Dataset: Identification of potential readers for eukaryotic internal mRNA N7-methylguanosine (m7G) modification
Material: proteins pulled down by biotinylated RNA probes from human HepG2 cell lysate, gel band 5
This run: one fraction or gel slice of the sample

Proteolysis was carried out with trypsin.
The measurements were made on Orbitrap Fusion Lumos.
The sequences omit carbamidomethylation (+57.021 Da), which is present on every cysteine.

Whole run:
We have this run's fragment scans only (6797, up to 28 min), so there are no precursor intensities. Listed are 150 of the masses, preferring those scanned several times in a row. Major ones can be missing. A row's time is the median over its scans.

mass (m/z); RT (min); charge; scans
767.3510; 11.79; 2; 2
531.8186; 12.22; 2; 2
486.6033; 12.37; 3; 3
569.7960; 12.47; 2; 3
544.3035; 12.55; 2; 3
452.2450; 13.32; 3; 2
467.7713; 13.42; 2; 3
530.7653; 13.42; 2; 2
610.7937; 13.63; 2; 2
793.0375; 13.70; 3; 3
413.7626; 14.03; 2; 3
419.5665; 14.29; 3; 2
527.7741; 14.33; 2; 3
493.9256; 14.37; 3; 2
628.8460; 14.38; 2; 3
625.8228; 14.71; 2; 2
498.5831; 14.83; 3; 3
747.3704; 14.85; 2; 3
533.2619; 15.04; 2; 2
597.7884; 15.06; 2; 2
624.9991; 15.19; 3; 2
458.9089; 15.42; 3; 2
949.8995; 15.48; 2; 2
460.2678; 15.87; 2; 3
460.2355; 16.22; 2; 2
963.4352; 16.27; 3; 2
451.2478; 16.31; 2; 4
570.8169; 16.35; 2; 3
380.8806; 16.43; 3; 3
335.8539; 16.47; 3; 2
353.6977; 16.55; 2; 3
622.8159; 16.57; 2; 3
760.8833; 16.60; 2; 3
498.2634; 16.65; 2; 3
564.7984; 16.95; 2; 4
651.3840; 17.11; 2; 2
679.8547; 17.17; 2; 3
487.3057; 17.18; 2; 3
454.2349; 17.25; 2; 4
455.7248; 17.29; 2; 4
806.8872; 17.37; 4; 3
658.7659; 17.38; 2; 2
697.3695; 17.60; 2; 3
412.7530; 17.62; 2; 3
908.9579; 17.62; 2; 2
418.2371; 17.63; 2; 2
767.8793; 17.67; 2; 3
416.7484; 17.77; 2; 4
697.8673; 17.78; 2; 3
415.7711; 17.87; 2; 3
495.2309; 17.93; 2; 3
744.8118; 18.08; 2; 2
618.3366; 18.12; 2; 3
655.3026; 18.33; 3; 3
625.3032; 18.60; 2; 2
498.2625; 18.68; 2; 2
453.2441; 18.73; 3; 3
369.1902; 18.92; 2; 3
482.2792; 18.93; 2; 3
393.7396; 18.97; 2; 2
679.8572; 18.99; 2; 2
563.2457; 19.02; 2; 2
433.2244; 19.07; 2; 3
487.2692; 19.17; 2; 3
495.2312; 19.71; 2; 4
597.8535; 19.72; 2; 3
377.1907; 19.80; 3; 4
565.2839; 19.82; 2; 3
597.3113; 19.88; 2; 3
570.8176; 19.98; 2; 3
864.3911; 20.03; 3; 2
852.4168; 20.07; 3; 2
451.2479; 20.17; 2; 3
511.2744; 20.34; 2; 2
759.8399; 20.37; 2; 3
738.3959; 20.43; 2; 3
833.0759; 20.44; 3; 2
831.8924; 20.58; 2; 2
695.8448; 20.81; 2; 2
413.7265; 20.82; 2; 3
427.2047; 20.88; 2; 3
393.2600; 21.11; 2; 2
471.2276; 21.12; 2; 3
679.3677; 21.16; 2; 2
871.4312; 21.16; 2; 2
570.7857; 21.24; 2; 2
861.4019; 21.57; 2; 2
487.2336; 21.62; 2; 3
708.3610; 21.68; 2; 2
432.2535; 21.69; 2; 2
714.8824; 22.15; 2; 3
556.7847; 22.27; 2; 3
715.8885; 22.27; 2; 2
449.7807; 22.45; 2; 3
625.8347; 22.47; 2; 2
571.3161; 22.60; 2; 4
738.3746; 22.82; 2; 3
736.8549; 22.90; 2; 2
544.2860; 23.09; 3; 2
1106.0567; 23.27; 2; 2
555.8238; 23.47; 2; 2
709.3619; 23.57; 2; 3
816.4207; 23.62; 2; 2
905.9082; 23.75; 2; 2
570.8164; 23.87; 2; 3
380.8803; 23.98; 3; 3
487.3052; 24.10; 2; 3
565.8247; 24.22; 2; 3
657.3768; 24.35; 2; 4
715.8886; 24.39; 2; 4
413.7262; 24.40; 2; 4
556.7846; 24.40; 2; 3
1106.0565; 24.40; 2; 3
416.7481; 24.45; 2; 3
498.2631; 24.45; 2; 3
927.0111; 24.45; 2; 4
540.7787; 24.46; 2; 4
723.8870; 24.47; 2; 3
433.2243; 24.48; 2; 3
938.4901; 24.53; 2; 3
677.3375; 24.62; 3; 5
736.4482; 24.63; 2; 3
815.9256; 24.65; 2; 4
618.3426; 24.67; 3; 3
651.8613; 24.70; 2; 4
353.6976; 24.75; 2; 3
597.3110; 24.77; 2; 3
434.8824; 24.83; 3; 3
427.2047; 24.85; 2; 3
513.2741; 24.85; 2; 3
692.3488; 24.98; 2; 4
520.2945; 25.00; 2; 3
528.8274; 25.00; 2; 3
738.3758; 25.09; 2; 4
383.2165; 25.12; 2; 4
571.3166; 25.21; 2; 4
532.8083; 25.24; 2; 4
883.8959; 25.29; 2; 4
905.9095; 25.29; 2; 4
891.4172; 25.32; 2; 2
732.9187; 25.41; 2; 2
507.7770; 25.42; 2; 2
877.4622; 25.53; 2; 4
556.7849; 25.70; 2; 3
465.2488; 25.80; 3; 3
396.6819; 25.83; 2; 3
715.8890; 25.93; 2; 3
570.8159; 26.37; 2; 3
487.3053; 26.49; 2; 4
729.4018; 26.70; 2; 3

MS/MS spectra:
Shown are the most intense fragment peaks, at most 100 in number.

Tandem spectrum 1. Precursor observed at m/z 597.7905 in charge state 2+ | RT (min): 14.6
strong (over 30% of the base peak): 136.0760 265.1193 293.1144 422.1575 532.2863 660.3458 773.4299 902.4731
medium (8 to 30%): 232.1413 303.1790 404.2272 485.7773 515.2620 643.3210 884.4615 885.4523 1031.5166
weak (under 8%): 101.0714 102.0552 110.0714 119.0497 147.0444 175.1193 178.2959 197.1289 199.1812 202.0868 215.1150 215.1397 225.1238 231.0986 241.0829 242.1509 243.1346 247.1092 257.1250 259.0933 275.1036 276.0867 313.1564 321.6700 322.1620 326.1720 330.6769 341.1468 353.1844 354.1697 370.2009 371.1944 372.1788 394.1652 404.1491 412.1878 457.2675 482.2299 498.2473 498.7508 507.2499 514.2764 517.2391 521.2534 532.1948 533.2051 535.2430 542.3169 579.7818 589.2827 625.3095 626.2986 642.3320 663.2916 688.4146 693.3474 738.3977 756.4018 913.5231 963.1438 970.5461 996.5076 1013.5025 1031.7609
Peptide matches:
#1 YEELQQTAGR | very strong, 99%
Assignments: 101.0714 = Imm-Q; 102.0552 = Imm-E; 136.0760 = Imm-Y; 175.1193 = y1; 215.1150 = y2-NH3; 215.1397 = int EL-CO; 225.1238 = int EL-H2O; 231.0986 = int EE-CO; 232.1413 = y2; 241.0829 = int EE-H2O; 242.1509 = int LQ; 243.1346 = int EL; 257.1250 = int QQ; 259.0933 = int EE; 265.1193 = a2; 275.1036 = b2-H2O; 293.1144 = b2; 303.1790 = y3; 321.6700 = y6-H2O^2; 322.1620 = y6-NH3^2; 330.6769 = y6^2; 353.1844 = int ELQ-H2O; 354.1697 = int EEL-H2O; 371.1944 = int ELQ; 372.1788 = int EEL; 394.1652 = a3; 404.1491 = b3-H2O; 404.2272 = y4; 422.1575 = b3; 507.2499 = a4; 514.2764 = y5-H2O; 515.2620 = y5-NH3; 532.2863 = y5; 535.2430 = b4; 589.2827 = parent-NH3^2; 642.3320 = y6-H2O; 643.3210 = y6-NH3; 660.3458 = y6; 756.4018 = y7-NH3; 773.4299 = y7; 884.4615 = y8-H2O; 885.4523 = y8-NH3; 902.4731 = y8; 1013.5025 = y9-H2O; 1031.5166 = y9

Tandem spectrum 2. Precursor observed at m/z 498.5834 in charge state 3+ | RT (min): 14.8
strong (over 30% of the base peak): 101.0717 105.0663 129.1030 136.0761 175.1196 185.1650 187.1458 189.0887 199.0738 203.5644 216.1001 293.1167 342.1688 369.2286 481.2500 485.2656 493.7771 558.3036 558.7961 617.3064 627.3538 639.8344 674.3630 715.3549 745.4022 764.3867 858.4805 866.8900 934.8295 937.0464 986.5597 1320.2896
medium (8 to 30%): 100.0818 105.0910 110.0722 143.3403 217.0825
Peptide matches:
#1 SQYEQLAEQNRK | very strong, 99%
Assignments: 101.0717 = Imm-Q; 129.1030 = y1-H2O; 136.0761 = Imm-Y; 199.0738 = b2-NH3; 216.1001 = b2; 485.2656 = y8-NH3^2; 493.7771 = y8^2; 558.3036 = y9^2; 639.8344 = y10^2; 674.3630 = y5; 745.4022 = y6; 858.4805 = y7; 986.5597 = y8

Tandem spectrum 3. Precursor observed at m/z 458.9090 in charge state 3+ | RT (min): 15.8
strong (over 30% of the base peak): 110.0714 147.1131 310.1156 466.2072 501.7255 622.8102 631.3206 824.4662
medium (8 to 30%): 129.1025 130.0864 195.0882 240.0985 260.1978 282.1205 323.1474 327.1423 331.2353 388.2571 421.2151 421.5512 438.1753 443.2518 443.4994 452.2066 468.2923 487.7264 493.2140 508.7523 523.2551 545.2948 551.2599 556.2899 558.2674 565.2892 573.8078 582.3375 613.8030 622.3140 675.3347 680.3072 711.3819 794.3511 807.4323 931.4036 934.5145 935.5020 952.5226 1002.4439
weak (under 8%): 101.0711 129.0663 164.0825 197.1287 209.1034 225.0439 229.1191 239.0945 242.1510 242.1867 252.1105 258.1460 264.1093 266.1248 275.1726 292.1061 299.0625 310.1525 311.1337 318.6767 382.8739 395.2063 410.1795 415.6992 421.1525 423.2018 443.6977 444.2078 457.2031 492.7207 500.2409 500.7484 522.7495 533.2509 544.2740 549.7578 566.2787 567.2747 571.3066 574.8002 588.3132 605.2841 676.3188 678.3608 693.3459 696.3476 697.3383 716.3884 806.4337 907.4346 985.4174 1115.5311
Peptide matches:
#1 LN[+0.9840]GHQLENHALK | very strong, 99%
Assignments: 101.0711 = Imm-Q; 110.0714 = Imm-H; 129.1025 = y1-H2O; 130.0864 = y1-NH3; 147.1131 = y1; 195.0882 = int GH; 209.1034 = int HA; 229.1191 = b2; 242.1510 = int QL; 242.1867 = y2-H2O; 252.1105 = int NH; 258.1460 = a3; 260.1978 = y2; 266.1248 = int HQ; 310.1156 = int N[+0.9840]GH; 323.1474 = int GHQ; 331.2353 = y3; 382.8739 = y10^3; 395.2063 = a4; 421.2151 = y11^3; 421.5512 = y11^3 M+1; 423.2018 = b4; 438.1753 = int N[+0.9840]GHQ; 468.2923 = y4; 522.7495 = b9^2; 523.2551 = b9^2 M+1; 533.2509 = b5-H2O; 545.2948 = y9^2; 549.7578 = b10-NH3^2; 551.2599 = b5; 558.2674 = b10^2; 565.2892 = y10-NH3^2; 573.8078 = y10^2; 582.3375 = y5; 622.3140 = y11-H2O^2; 622.8102 = y11-NH3^2; 631.3206 = y11^2; 711.3819 = y6; 807.4323 = y7-NH3; 824.4662 = y7; 907.4346 = b8; 934.5145 = y8-H2O; 935.5020 = y8-NH3; 952.5226 = y8; 1115.5311 = b10

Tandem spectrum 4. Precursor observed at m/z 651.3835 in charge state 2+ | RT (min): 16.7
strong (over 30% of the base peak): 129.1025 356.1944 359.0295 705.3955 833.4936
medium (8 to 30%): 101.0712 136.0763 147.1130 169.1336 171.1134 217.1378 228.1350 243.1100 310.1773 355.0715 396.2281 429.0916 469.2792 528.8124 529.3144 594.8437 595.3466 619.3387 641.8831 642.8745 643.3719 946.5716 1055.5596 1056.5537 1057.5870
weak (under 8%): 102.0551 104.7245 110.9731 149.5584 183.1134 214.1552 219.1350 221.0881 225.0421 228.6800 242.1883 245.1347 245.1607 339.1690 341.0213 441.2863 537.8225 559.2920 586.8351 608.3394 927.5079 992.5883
Peptide matches:
#1 LNQLKPGLQYK | very strong, 99%
Assignments: 101.0712 = Imm-Q; 129.1025 = y1-H2O; 136.0763 = Imm-Y; 147.1130 = y1; 171.1134 = int GL; 228.1350 = b2; 242.1883 = int LK; 243.1100 = int NQ; 310.1773 = y2; 339.1690 = b3-NH3; 356.1944 = b3; 396.2281 = int PGLQ; 441.2863 = a4; 469.2792 = b4; 529.3144 = y9-NH3^2; 537.8225 = y9^2; 559.2920 = int PGLQY; 594.8437 = y10^2; 595.3466 = y10^2 M+1; 608.3394 = y5; 642.8745 = parent-NH3^2; 643.3719 = parent-NH3^2 M+1; 705.3955 = y6; 833.4936 = y7; 946.5716 = y8; 992.5883 = b9

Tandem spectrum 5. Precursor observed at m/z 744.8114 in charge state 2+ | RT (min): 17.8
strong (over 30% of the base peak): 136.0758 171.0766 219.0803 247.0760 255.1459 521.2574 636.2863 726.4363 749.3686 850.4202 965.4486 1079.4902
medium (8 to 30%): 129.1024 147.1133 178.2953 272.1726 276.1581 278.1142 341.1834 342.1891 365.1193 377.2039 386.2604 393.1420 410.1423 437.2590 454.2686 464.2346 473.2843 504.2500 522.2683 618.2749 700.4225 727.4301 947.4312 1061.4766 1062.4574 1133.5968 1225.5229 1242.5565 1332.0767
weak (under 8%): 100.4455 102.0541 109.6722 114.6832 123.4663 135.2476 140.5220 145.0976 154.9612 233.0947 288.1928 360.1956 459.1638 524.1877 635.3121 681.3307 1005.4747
Peptide matches:
#1 DMYNDTLN[+0.9840]GSTEK | very strong, 99%
Assignments: 102.0541 = Imm-E; 129.1024 = y1-H2O; 136.0758 = Imm-Y; 147.1133 = y1; 219.0803 = a2; 247.0760 = b2; 276.1581 = y2; 278.1142 = int YN; 377.2039 = y3; 393.1420 = int YND; 410.1423 = b3; 464.2346 = y4; 521.2574 = y5; 524.1877 = b4; 618.2749 = y6-H2O; 636.2863 = y6; 749.3686 = y7; 850.4202 = y8; 947.4312 = y9-H2O; 965.4486 = y9; 1061.4766 = y10-H2O; 1062.4574 = y10-NH3; 1079.4902 = y10; 1225.5229 = y11-NH3; 1242.5565 = y11

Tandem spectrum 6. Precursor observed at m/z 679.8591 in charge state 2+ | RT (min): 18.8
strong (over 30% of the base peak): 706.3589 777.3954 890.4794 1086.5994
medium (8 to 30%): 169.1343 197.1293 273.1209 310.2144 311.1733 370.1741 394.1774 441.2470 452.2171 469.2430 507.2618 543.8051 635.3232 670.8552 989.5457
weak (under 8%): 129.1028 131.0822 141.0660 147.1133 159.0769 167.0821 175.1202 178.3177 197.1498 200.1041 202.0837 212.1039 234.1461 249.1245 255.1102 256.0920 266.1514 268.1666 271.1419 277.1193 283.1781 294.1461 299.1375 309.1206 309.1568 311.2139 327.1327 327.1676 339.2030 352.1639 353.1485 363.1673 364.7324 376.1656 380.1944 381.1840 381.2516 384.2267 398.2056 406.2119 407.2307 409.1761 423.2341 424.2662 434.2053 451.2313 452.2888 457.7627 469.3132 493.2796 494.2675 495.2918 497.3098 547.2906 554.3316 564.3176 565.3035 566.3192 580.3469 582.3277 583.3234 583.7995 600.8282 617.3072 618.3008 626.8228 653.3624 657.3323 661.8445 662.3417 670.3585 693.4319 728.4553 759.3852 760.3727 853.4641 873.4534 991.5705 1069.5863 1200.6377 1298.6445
Peptide matches:
#1 ASNPVIAAQLCSK | very strong, 99%
Assignments: 129.1028 = y1-H2O; 131.0822 = a2; 141.0660 = b2-H2O; 147.1133 = y1; 159.0769 = b2; 169.1343 = int PV-CO; 197.1293 = int PV; 200.1041 = int AQ; 202.0837 = int SN; 212.1039 = int NP; 234.1461 = y2; 255.1102 = b3-H2O; 256.0920 = b3-NH3; 271.1419 = int AAQ; 273.1209 = b3; 299.1375 = int SNP; 310.2144 = int PVI; 311.1733 = int NPV; 352.1639 = b4-H2O; 353.1485 = b4-NH3; 370.1741 = b4; 376.1656 = y3-H2O; 380.1944 = y7-H2O^2; 381.2516 = int PVIA; 384.2267 = int IAAQ; 394.1774 = y3; 398.2056 = int SNPV; 441.2470 = a5; 451.2313 = b5-H2O; 452.2171 = b5-NH3; 452.2888 = int PVIAA; 469.2430 = b5; 507.2618 = y4; 543.8051 = y10^2; 554.3316 = a6; 564.3176 = b6-H2O; 565.3035 = b6-NH3; 580.3469 = int PVIAAQ; 582.3277 = b6; 600.8282 = y11^2; 617.3072 = y5-H2O; 618.3008 = y5-NH3; 635.3232 = y5; 653.3624 = b7; 670.8552 = parent-H2O^2; 706.3589 = y6; 759.3852 = y7-H2O; 760.3727 = y7-NH3; 777.3954 = y7; 873.4534 = y8-NH3; 890.4794 = y8; 989.5457 = y9; 1086.5994 = y10; 1200.6377 = y11

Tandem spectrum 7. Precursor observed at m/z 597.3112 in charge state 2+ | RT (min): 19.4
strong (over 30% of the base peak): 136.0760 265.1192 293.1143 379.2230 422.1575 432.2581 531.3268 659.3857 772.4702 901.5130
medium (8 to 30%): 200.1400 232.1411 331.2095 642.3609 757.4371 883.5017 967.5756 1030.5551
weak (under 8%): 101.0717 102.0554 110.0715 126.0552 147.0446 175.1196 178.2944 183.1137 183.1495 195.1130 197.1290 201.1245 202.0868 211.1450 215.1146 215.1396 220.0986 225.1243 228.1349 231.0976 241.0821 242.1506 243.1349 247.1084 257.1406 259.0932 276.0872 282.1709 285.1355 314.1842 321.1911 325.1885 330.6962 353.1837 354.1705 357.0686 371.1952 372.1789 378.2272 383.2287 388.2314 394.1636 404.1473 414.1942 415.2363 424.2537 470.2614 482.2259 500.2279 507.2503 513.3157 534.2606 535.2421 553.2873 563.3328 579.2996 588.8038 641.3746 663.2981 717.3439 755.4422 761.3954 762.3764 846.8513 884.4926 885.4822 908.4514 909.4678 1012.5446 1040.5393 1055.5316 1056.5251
Peptide matches:
#1 YEELQVTVGR | very strong, 99%
Assignments: 101.0717 = Imm-Q; 102.0554 = Imm-E; 136.0760 = Imm-Y; 175.1196 = y1; 183.1137 = int VT-H2O; 201.1245 = int VT; 215.1146 = y2-NH3; 215.1396 = int EL-CO; 225.1243 = int EL-H2O; 231.0976 = int EE-CO; 232.1411 = y2; 241.0821 = int EE-H2O; 242.1506 = int LQ; 243.1349 = int EL; 259.0932 = int EE; 265.1192 = a2; 293.1143 = b2; 314.1842 = y3-NH3; 321.1911 = y6-H2O^2; 331.2095 = y3; 353.1837 = int ELQ-H2O; 371.1952 = int ELQ; 372.1789 = int EEL; 378.2272 = y7-NH3^2; 394.1636 = a3; 404.1473 = b3-H2O; 422.1575 = b3; 432.2581 = y4; 470.2614 = int ELQV; 507.2503 = a4; 513.3157 = y5-H2O; 531.3268 = y5; 535.2421 = b4; 588.8038 = parent-NH3^2; 641.3746 = y6-H2O; 642.3609 = y6-NH3; 659.3857 = y6; 663.2981 = b5; 755.4422 = y7-NH3; 762.3764 = b6; 772.4702 = y7; 883.5017 = y8-H2O; 884.4926 = y8-NH3; 901.5130 = y8; 1012.5446 = y9-H2O; 1030.5551 = y9
Apparently also in the isolation window: NLPLPPPPPPR (2+), giving 228.1349 = b2; 325.1885 = b3; 563.3328 = y5; 757.4371 = y7; 967.5756 = y9

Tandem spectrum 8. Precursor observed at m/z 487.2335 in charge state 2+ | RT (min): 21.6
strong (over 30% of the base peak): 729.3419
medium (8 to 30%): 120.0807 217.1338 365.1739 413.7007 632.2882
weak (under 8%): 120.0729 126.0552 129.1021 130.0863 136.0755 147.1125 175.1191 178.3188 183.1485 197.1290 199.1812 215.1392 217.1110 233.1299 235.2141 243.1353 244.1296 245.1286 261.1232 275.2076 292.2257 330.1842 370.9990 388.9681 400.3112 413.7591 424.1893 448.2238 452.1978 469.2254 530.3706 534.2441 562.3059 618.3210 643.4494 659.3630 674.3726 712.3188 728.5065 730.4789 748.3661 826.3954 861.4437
Peptide matches:
#1 FPPYYMR | very strong, 99%
Assignments: 120.0807 = Imm-F; 136.0755 = Imm-Y; 175.1191 = y1; 217.1338 = a2; 233.1299 = int PY-CO; 245.1286 = b2; 261.1232 = int PY; 365.1739 = y5^2; 413.7007 = y6^2; 424.1893 = int PYY; 452.1978 = y3-NH3; 469.2254 = y3; 632.2882 = y4; 712.3188 = y5-NH3; 729.3419 = y5; 826.3954 = y6

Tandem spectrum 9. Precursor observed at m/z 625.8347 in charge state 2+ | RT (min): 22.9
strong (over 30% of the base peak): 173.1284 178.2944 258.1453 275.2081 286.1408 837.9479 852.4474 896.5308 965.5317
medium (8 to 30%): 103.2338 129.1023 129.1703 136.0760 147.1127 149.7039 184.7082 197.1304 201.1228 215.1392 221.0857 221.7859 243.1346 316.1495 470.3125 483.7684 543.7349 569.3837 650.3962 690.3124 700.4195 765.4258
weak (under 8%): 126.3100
Peptide matches:
#1 DGIISDIFDKK | very strong, 99%
Assignments: 129.1023 = y1-H2O; 147.1127 = y1; 173.1284 = int IS-CO; 201.1228 = int IS; 258.1453 = a3; 275.2081 = y2; 286.1408 = b3; 316.1495 = int ISD; 650.3962 = y5; 765.4258 = y6; 852.4474 = y7; 965.5317 = y8

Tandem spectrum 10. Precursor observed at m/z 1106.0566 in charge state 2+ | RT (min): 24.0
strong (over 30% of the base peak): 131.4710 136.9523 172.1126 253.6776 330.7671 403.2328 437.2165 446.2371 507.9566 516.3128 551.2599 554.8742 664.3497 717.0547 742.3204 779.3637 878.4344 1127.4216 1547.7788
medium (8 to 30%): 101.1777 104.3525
Peptide matches:
#1 LGEHNIDVLEGNEQFINAAK | strong, 90%
Assignments: 403.2328 = y4; 437.2165 = b4; 516.3128 = y5; 551.2599 = b5; 664.3497 = b6; 779.3637 = b7; 878.4344 = b8; 1547.7788 = y14

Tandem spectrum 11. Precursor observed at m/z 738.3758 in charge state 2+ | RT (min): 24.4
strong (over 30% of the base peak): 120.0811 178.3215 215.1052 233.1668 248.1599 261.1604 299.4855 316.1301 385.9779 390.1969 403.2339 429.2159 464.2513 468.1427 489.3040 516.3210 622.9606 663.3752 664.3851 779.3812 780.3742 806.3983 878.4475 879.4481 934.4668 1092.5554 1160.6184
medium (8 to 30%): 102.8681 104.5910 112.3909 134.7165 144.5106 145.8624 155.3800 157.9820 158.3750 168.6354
Peptide matches:
#1 WELLQQVDTSTR | strong, 90%
Assignments: 316.1301 = b2; 429.2159 = b3; 464.2513 = y4; 806.3983 = y7; 934.4668 = y8; 1160.6184 = y10

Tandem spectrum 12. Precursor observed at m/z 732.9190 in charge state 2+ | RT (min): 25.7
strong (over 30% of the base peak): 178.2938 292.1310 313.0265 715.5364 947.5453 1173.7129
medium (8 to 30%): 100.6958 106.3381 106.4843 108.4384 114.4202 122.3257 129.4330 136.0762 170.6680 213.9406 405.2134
Peptide matches:
#1 YQILPLHSQIPR | strong, 90%
Assignments: 136.0762 = Imm-Y; 292.1310 = b2; 405.2134 = b3; 947.5453 = y8; 1173.7129 = y10

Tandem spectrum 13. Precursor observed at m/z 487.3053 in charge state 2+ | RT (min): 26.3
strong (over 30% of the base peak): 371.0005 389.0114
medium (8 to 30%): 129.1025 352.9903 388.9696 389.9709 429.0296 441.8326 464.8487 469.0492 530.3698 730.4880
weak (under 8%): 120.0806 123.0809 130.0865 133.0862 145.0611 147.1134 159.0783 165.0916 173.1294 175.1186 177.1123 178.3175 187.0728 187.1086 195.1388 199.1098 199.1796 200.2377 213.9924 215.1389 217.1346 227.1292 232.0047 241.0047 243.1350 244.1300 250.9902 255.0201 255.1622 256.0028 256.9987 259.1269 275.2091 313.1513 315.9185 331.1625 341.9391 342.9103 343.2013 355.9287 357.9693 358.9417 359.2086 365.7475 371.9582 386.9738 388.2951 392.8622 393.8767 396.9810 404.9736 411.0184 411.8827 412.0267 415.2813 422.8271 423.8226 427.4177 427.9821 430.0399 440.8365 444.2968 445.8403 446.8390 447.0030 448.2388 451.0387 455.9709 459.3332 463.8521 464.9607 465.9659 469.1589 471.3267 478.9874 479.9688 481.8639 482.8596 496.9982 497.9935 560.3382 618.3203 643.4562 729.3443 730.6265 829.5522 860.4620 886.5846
Peptide matches:
#1 SGVSLAALKK | strong, 90%
Assignments: 129.1025 = y1-H2O; 130.0865 = y1-NH3; 145.0611 = b2; 147.1134 = y1; 244.1300 = b3; 275.2091 = y2; 313.1513 = b4-H2O; 331.1625 = b4; 365.7475 = y7^2; 388.2951 = y3; 415.2813 = y8^2; 459.3332 = y4; 530.3698 = y5; 643.4562 = y6; 730.4880 = y7; 829.5522 = y8; 886.5846 = y9

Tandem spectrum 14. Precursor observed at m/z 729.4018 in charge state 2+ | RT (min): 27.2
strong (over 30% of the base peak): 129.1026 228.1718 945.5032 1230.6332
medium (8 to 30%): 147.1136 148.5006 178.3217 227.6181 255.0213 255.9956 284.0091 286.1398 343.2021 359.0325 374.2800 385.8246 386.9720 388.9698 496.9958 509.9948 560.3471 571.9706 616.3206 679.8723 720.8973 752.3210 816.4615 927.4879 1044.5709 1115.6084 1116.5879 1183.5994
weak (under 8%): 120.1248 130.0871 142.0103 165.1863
Peptide matches:
#1 VKDAVEQQGEVKK | very strong, 99%
Assignments: 129.1026 = y1-H2O; 130.0871 = y1-NH3; 147.1136 = y1; 228.1718 = b2; 286.1398 = int DAV; 343.2021 = b3; 374.2800 = y3; 560.3471 = y5; 679.8723 = y12^2; 720.8973 = parent-NH3^2; 816.4615 = y7; 927.4879 = y8-H2O; 945.5032 = y8; 1044.5709 = y9; 1115.6084 = y10; 1183.5994 = b11; 1230.6332 = y11

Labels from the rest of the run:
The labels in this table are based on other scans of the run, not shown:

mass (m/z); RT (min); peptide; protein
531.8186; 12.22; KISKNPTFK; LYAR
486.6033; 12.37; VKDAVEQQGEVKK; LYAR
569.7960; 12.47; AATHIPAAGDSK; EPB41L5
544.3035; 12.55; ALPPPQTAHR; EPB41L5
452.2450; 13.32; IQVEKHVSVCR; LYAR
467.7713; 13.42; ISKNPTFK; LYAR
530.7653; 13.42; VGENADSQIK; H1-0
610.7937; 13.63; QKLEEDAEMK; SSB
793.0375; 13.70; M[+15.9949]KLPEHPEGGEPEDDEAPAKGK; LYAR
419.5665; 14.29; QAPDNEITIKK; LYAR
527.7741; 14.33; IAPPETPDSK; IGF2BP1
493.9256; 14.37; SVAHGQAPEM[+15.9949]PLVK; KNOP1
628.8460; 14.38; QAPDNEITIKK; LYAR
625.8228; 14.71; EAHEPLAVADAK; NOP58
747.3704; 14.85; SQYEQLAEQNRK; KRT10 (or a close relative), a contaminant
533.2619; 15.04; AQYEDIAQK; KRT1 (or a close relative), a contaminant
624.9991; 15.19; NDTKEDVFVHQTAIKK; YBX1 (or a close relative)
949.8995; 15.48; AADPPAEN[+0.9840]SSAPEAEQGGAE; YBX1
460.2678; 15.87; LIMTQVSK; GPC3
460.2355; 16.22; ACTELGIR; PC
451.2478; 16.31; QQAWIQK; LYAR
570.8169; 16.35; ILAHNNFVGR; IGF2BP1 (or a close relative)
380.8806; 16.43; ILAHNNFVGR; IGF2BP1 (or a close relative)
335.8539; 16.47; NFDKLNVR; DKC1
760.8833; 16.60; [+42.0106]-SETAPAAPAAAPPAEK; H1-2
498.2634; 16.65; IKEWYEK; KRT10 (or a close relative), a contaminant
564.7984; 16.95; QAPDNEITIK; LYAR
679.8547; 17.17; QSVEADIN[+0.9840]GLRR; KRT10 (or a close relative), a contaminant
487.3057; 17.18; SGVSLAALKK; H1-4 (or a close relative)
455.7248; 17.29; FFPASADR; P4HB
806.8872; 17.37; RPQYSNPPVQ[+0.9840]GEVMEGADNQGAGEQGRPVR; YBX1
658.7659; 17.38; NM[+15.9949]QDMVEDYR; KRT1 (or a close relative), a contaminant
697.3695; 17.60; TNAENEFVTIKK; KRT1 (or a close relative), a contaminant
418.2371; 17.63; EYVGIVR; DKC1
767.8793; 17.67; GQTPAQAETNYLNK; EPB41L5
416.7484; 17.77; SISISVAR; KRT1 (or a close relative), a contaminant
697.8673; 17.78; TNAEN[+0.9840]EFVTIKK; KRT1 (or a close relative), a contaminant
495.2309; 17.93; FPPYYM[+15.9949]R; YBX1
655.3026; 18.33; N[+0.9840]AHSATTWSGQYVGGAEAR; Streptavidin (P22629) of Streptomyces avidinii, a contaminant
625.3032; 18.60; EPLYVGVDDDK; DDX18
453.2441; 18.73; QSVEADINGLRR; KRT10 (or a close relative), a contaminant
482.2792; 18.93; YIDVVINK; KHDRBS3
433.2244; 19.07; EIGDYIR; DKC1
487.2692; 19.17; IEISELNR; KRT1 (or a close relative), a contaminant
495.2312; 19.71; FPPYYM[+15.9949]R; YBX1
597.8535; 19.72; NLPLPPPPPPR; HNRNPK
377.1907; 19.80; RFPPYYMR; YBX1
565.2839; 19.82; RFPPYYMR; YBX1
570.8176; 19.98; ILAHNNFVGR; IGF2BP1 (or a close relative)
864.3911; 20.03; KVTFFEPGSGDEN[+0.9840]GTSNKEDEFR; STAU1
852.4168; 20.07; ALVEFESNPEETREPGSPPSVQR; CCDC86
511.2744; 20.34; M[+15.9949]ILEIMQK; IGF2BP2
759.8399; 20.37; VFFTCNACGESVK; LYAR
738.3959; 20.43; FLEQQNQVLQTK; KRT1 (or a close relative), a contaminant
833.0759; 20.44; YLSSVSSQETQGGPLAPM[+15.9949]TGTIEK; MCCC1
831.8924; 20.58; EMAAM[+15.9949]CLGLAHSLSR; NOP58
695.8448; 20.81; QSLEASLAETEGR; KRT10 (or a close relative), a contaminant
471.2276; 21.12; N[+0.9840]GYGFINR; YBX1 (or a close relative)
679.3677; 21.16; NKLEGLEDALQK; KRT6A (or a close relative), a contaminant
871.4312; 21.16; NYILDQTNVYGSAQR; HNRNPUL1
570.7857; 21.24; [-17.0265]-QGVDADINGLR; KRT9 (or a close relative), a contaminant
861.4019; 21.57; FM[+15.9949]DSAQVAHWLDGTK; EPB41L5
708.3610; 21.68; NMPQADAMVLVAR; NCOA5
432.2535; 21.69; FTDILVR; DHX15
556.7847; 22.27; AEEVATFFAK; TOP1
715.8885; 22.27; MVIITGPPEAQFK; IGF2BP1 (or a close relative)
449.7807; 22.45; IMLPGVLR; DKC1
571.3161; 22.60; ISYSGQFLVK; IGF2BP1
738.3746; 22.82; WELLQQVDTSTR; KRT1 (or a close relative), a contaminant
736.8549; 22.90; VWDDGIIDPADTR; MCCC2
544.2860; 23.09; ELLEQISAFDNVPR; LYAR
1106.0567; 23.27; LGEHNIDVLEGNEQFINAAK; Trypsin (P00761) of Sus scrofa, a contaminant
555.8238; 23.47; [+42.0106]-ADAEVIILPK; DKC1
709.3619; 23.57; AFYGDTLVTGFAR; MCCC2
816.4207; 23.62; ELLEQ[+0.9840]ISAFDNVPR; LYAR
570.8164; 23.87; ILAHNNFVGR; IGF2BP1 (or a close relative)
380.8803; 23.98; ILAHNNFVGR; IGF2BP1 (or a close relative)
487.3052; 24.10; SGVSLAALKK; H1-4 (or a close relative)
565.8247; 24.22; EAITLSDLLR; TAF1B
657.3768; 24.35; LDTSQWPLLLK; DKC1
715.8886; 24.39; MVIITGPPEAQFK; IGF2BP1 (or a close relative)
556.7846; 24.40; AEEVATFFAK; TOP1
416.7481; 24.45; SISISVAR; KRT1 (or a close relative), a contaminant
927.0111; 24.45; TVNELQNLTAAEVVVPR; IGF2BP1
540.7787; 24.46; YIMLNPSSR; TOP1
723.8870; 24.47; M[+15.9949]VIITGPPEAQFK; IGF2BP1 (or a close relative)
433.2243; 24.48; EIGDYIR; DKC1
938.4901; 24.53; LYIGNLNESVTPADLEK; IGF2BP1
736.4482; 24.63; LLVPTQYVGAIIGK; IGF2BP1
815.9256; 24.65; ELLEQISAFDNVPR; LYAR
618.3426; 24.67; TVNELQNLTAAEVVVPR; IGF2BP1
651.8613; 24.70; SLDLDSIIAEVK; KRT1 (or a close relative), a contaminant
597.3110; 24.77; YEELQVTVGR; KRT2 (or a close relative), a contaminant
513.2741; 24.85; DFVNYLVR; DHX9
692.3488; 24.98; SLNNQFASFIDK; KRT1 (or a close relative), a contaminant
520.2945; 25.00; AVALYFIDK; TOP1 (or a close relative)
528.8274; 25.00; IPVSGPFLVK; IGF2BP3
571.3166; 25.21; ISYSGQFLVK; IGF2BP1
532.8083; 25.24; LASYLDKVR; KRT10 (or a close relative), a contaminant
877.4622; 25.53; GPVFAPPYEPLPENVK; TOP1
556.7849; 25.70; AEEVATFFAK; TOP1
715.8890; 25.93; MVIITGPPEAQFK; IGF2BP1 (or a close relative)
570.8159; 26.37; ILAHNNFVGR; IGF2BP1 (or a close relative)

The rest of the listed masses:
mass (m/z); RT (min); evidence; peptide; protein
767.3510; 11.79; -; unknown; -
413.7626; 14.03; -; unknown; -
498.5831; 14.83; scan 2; SQYEQLAEQNRK; KRT10 (or a close relative), a contaminant
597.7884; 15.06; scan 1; YEELQQTAGR; KRT5 (or a close relative), a contaminant
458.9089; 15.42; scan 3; LN[+0.9840]GHQLENHALK; IGF2BP1
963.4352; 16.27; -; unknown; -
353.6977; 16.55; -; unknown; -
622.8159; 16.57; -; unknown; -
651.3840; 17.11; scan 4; LNQLKPGLQYK; ILF3
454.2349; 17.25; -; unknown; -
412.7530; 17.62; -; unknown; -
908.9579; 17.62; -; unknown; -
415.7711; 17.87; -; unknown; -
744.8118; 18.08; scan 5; DMYNDTLN[+0.9840]GSTEK; QKI
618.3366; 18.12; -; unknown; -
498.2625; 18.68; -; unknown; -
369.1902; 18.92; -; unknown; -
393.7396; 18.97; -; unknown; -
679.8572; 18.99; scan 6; ASNPVIAAQLCSK; EPB41L4B
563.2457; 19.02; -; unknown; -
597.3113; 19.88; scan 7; YEELQVTVGR; KRT2 (or a close relative), a contaminant
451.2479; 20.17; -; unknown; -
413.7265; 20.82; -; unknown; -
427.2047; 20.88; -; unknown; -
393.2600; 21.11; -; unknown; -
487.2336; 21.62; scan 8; FPPYYMR; YBX1
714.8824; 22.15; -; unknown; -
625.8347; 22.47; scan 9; DGIISDIFDKK; EIF2AK2
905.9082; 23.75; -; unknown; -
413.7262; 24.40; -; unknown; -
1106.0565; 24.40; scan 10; LGEHNIDVLEGNEQFINAAK; Trypsin (P00761) of Sus scrofa, a contaminant
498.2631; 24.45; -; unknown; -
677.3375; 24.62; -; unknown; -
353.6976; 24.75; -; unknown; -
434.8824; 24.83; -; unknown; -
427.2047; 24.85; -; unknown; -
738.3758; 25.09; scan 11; WELLQQVDTSTR; KRT1 (or a close relative), a contaminant
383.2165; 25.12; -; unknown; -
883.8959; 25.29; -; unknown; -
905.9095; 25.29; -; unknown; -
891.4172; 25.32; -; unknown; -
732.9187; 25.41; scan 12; YQILPLHSQIPR; DHX9
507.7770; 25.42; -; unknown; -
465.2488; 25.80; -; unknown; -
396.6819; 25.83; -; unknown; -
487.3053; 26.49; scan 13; SGVSLAALKK; H1-4 (or a close relative)
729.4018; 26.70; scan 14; VKDAVEQQGEVKK; LYAR

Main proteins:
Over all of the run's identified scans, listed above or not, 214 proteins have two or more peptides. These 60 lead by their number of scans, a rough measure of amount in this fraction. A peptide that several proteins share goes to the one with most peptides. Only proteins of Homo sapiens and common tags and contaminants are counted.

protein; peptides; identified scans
Insulin-like growth factor 2 mRNA-binding protein 1 (IGF2BP1, Q9NZI8); 42; 171
Cell growth-regulating nucleolar protein (LYAR, Q9NX58); 61; 167
Keratin, type II cytoskeletal 1 (KRT1, P04264), a common contaminant; 43; 139
Lysine-rich nucleolar protein 1 (KNOP1, Q1ED39); 61; 134
Keratin, type I cytoskeletal 10 (KRT10, P13645), a common contaminant; 34; 115
Streptavidin (P22629, Streptomyces avidinii), a common contaminant; 10; 98
DNA topoisomerase 1 (TOP1, P11387); 41; 97
Histone H1.4 (H1-4, P10412); 21; 90
Trypsin (P00761, Sus scrofa), a common contaminant; 11; 84
Y-box-binding protein 1 (YBX1, P67809); 19; 79
H/ACA ribonucleoprotein complex subunit DKC1 (DKC1, O60832); 38; 74
Methylcrotonoyl-CoA carboxylase beta chain, mitochondrial (MCCC2, Q9HCC0); 32; 72
Protein disulfide-isomerase (P4HB, P07237); 38; 68
Keratin, type II cytoskeletal 2 epidermal (KRT2, P35908), a common contaminant; 35; 58
Double-stranded RNA-binding protein Staufen homolog 1 (STAU1, O95793); 36; 56
Keratin, type I cytoskeletal 9 (KRT9, P35527), a common contaminant; 24; 55
ATP-dependent RNA helicase A (DHX9, Q08211); 38; 54
Nucleolar protein 58 (NOP58, Q9Y2X3); 26; 53
60 kDa heat shock protein, mitochondrial (HSPD1, P10809); 33; 52
Prolyl 4-hydroxylase subunit alpha-1 (P4HA1, P13674); 26; 51
Band 4.1-like protein 5 (EPB41L5, Q9HCM4); 28; 48
Insulin-like growth factor 2 mRNA-binding protein 2 (IGF2BP2, Q9Y6M1); 25; 45
Actin, cytoplasmic 2 (ACTG1, P63261); 21; 41
TATA box-binding protein-associated factor RNA polymerase I subunit B (TAF1B, Q53T94); 27; 40
Insulin-like growth factor 2 mRNA-binding protein 3 (IGF2BP3, O00425); 25; 40
Probable ATP-dependent RNA helicase DDX41 (DDX41, Q9UJV9); 30; 39
Double-stranded RNA-binding protein Staufen homolog 2 (STAU2, Q9NUL3); 27; 38
Nucleolar protein 56 (NOP56, O00567); 27; 37
Guanine nucleotide-binding protein-like 3 (GNL3, Q9BVP2); 25; 36
Keratin, type II cytoskeletal 5 (KRT5, P13647), a common contaminant; 26; 34
Interferon-induced protein with tetratricopeptide repeats 5 (IFIT5, Q13325); 22; 34
Lupus La protein (SSB, P05455); 21; 34
KH domain-containing RNA-binding protein QKI (QKI, Q96PU8); 17; 31
Keratin, type I cytoskeletal 14 (KRT14, P02533), a common contaminant; 22; 30
G patch domain-containing protein 4 (GPATCH4, Q5T3I0); 21; 30
TATA box-binding protein-associated factor RNA polymerase I subunit A (TAF1A, Q15573); 21; 30
Keratin, type II cytoskeletal 8 (KRT8, P05787); 19; 30
Propionyl-CoA carboxylase beta chain, mitochondrial (PCCB, P05166); 22; 28
Trifunctional enzyme subunit beta, mitochondrial (HADHB, P55084); 16; 27
Ribosomal RNA processing protein 1 homolog B (RRP1B, Q14684); 20; 26
Heterogeneous nuclear ribonucleoprotein K (HNRNPK, P61978); 14; 26
DNA-directed RNA polymerase I subunit RPA49 (POLR1E, Q9GZS1); 20; 25
Prolyl 4-hydroxylase subunit alpha-2 (P4HA2, O15460); 18; 25
Pyruvate carboxylase, mitochondrial (PC, P11498); 21; 24
Replication protein A 70 kDa DNA-binding subunit (RPA1, P27694); 16; 24
Keratin, type I cytoskeletal 18 (KRT18, P05783); 18; 22
Ribosome biogenesis protein WDR12 (WDR12, Q9GZL7); 15; 22
Surfeit locus protein 6 (SURF6, O75683); 15; 22
Histone H1.5 (H1-5, P16401); 12; 22
Phosphatidylinositol 5-phosphate 4-kinase type-2 gamma (PIP4K2C, Q8TBX8); 14; 21
AP-2 complex subunit mu (AP2M1, Q96CW1); 17; 20
Keratin, type II cuticular Hb6 (KRT86, O43790), a common contaminant; 17; 20
Treacle protein (TCOF1, Q13428); 17; 20
RNA cytidine acetyltransferase (NAT10, Q9H0A0); 17; 20
Vang-like protein 1 (VANGL1, Q8TAA9); 16; 20
Keratin, type II cytoskeletal 6A (KRT6A, P02538), a common contaminant; 15; 20
Band 4.1-like protein 4B (EPB41L4B, Q9H329); 12; 20
Y-box-binding protein 3 (YBX3, P16989); 11; 20
ATP-dependent RNA helicase DHX15 (DHX15, O43143); 16; 19
Cleavage and polyadenylation specificity factor subunit 3 (CPSF3, Q9UKF6); 16; 19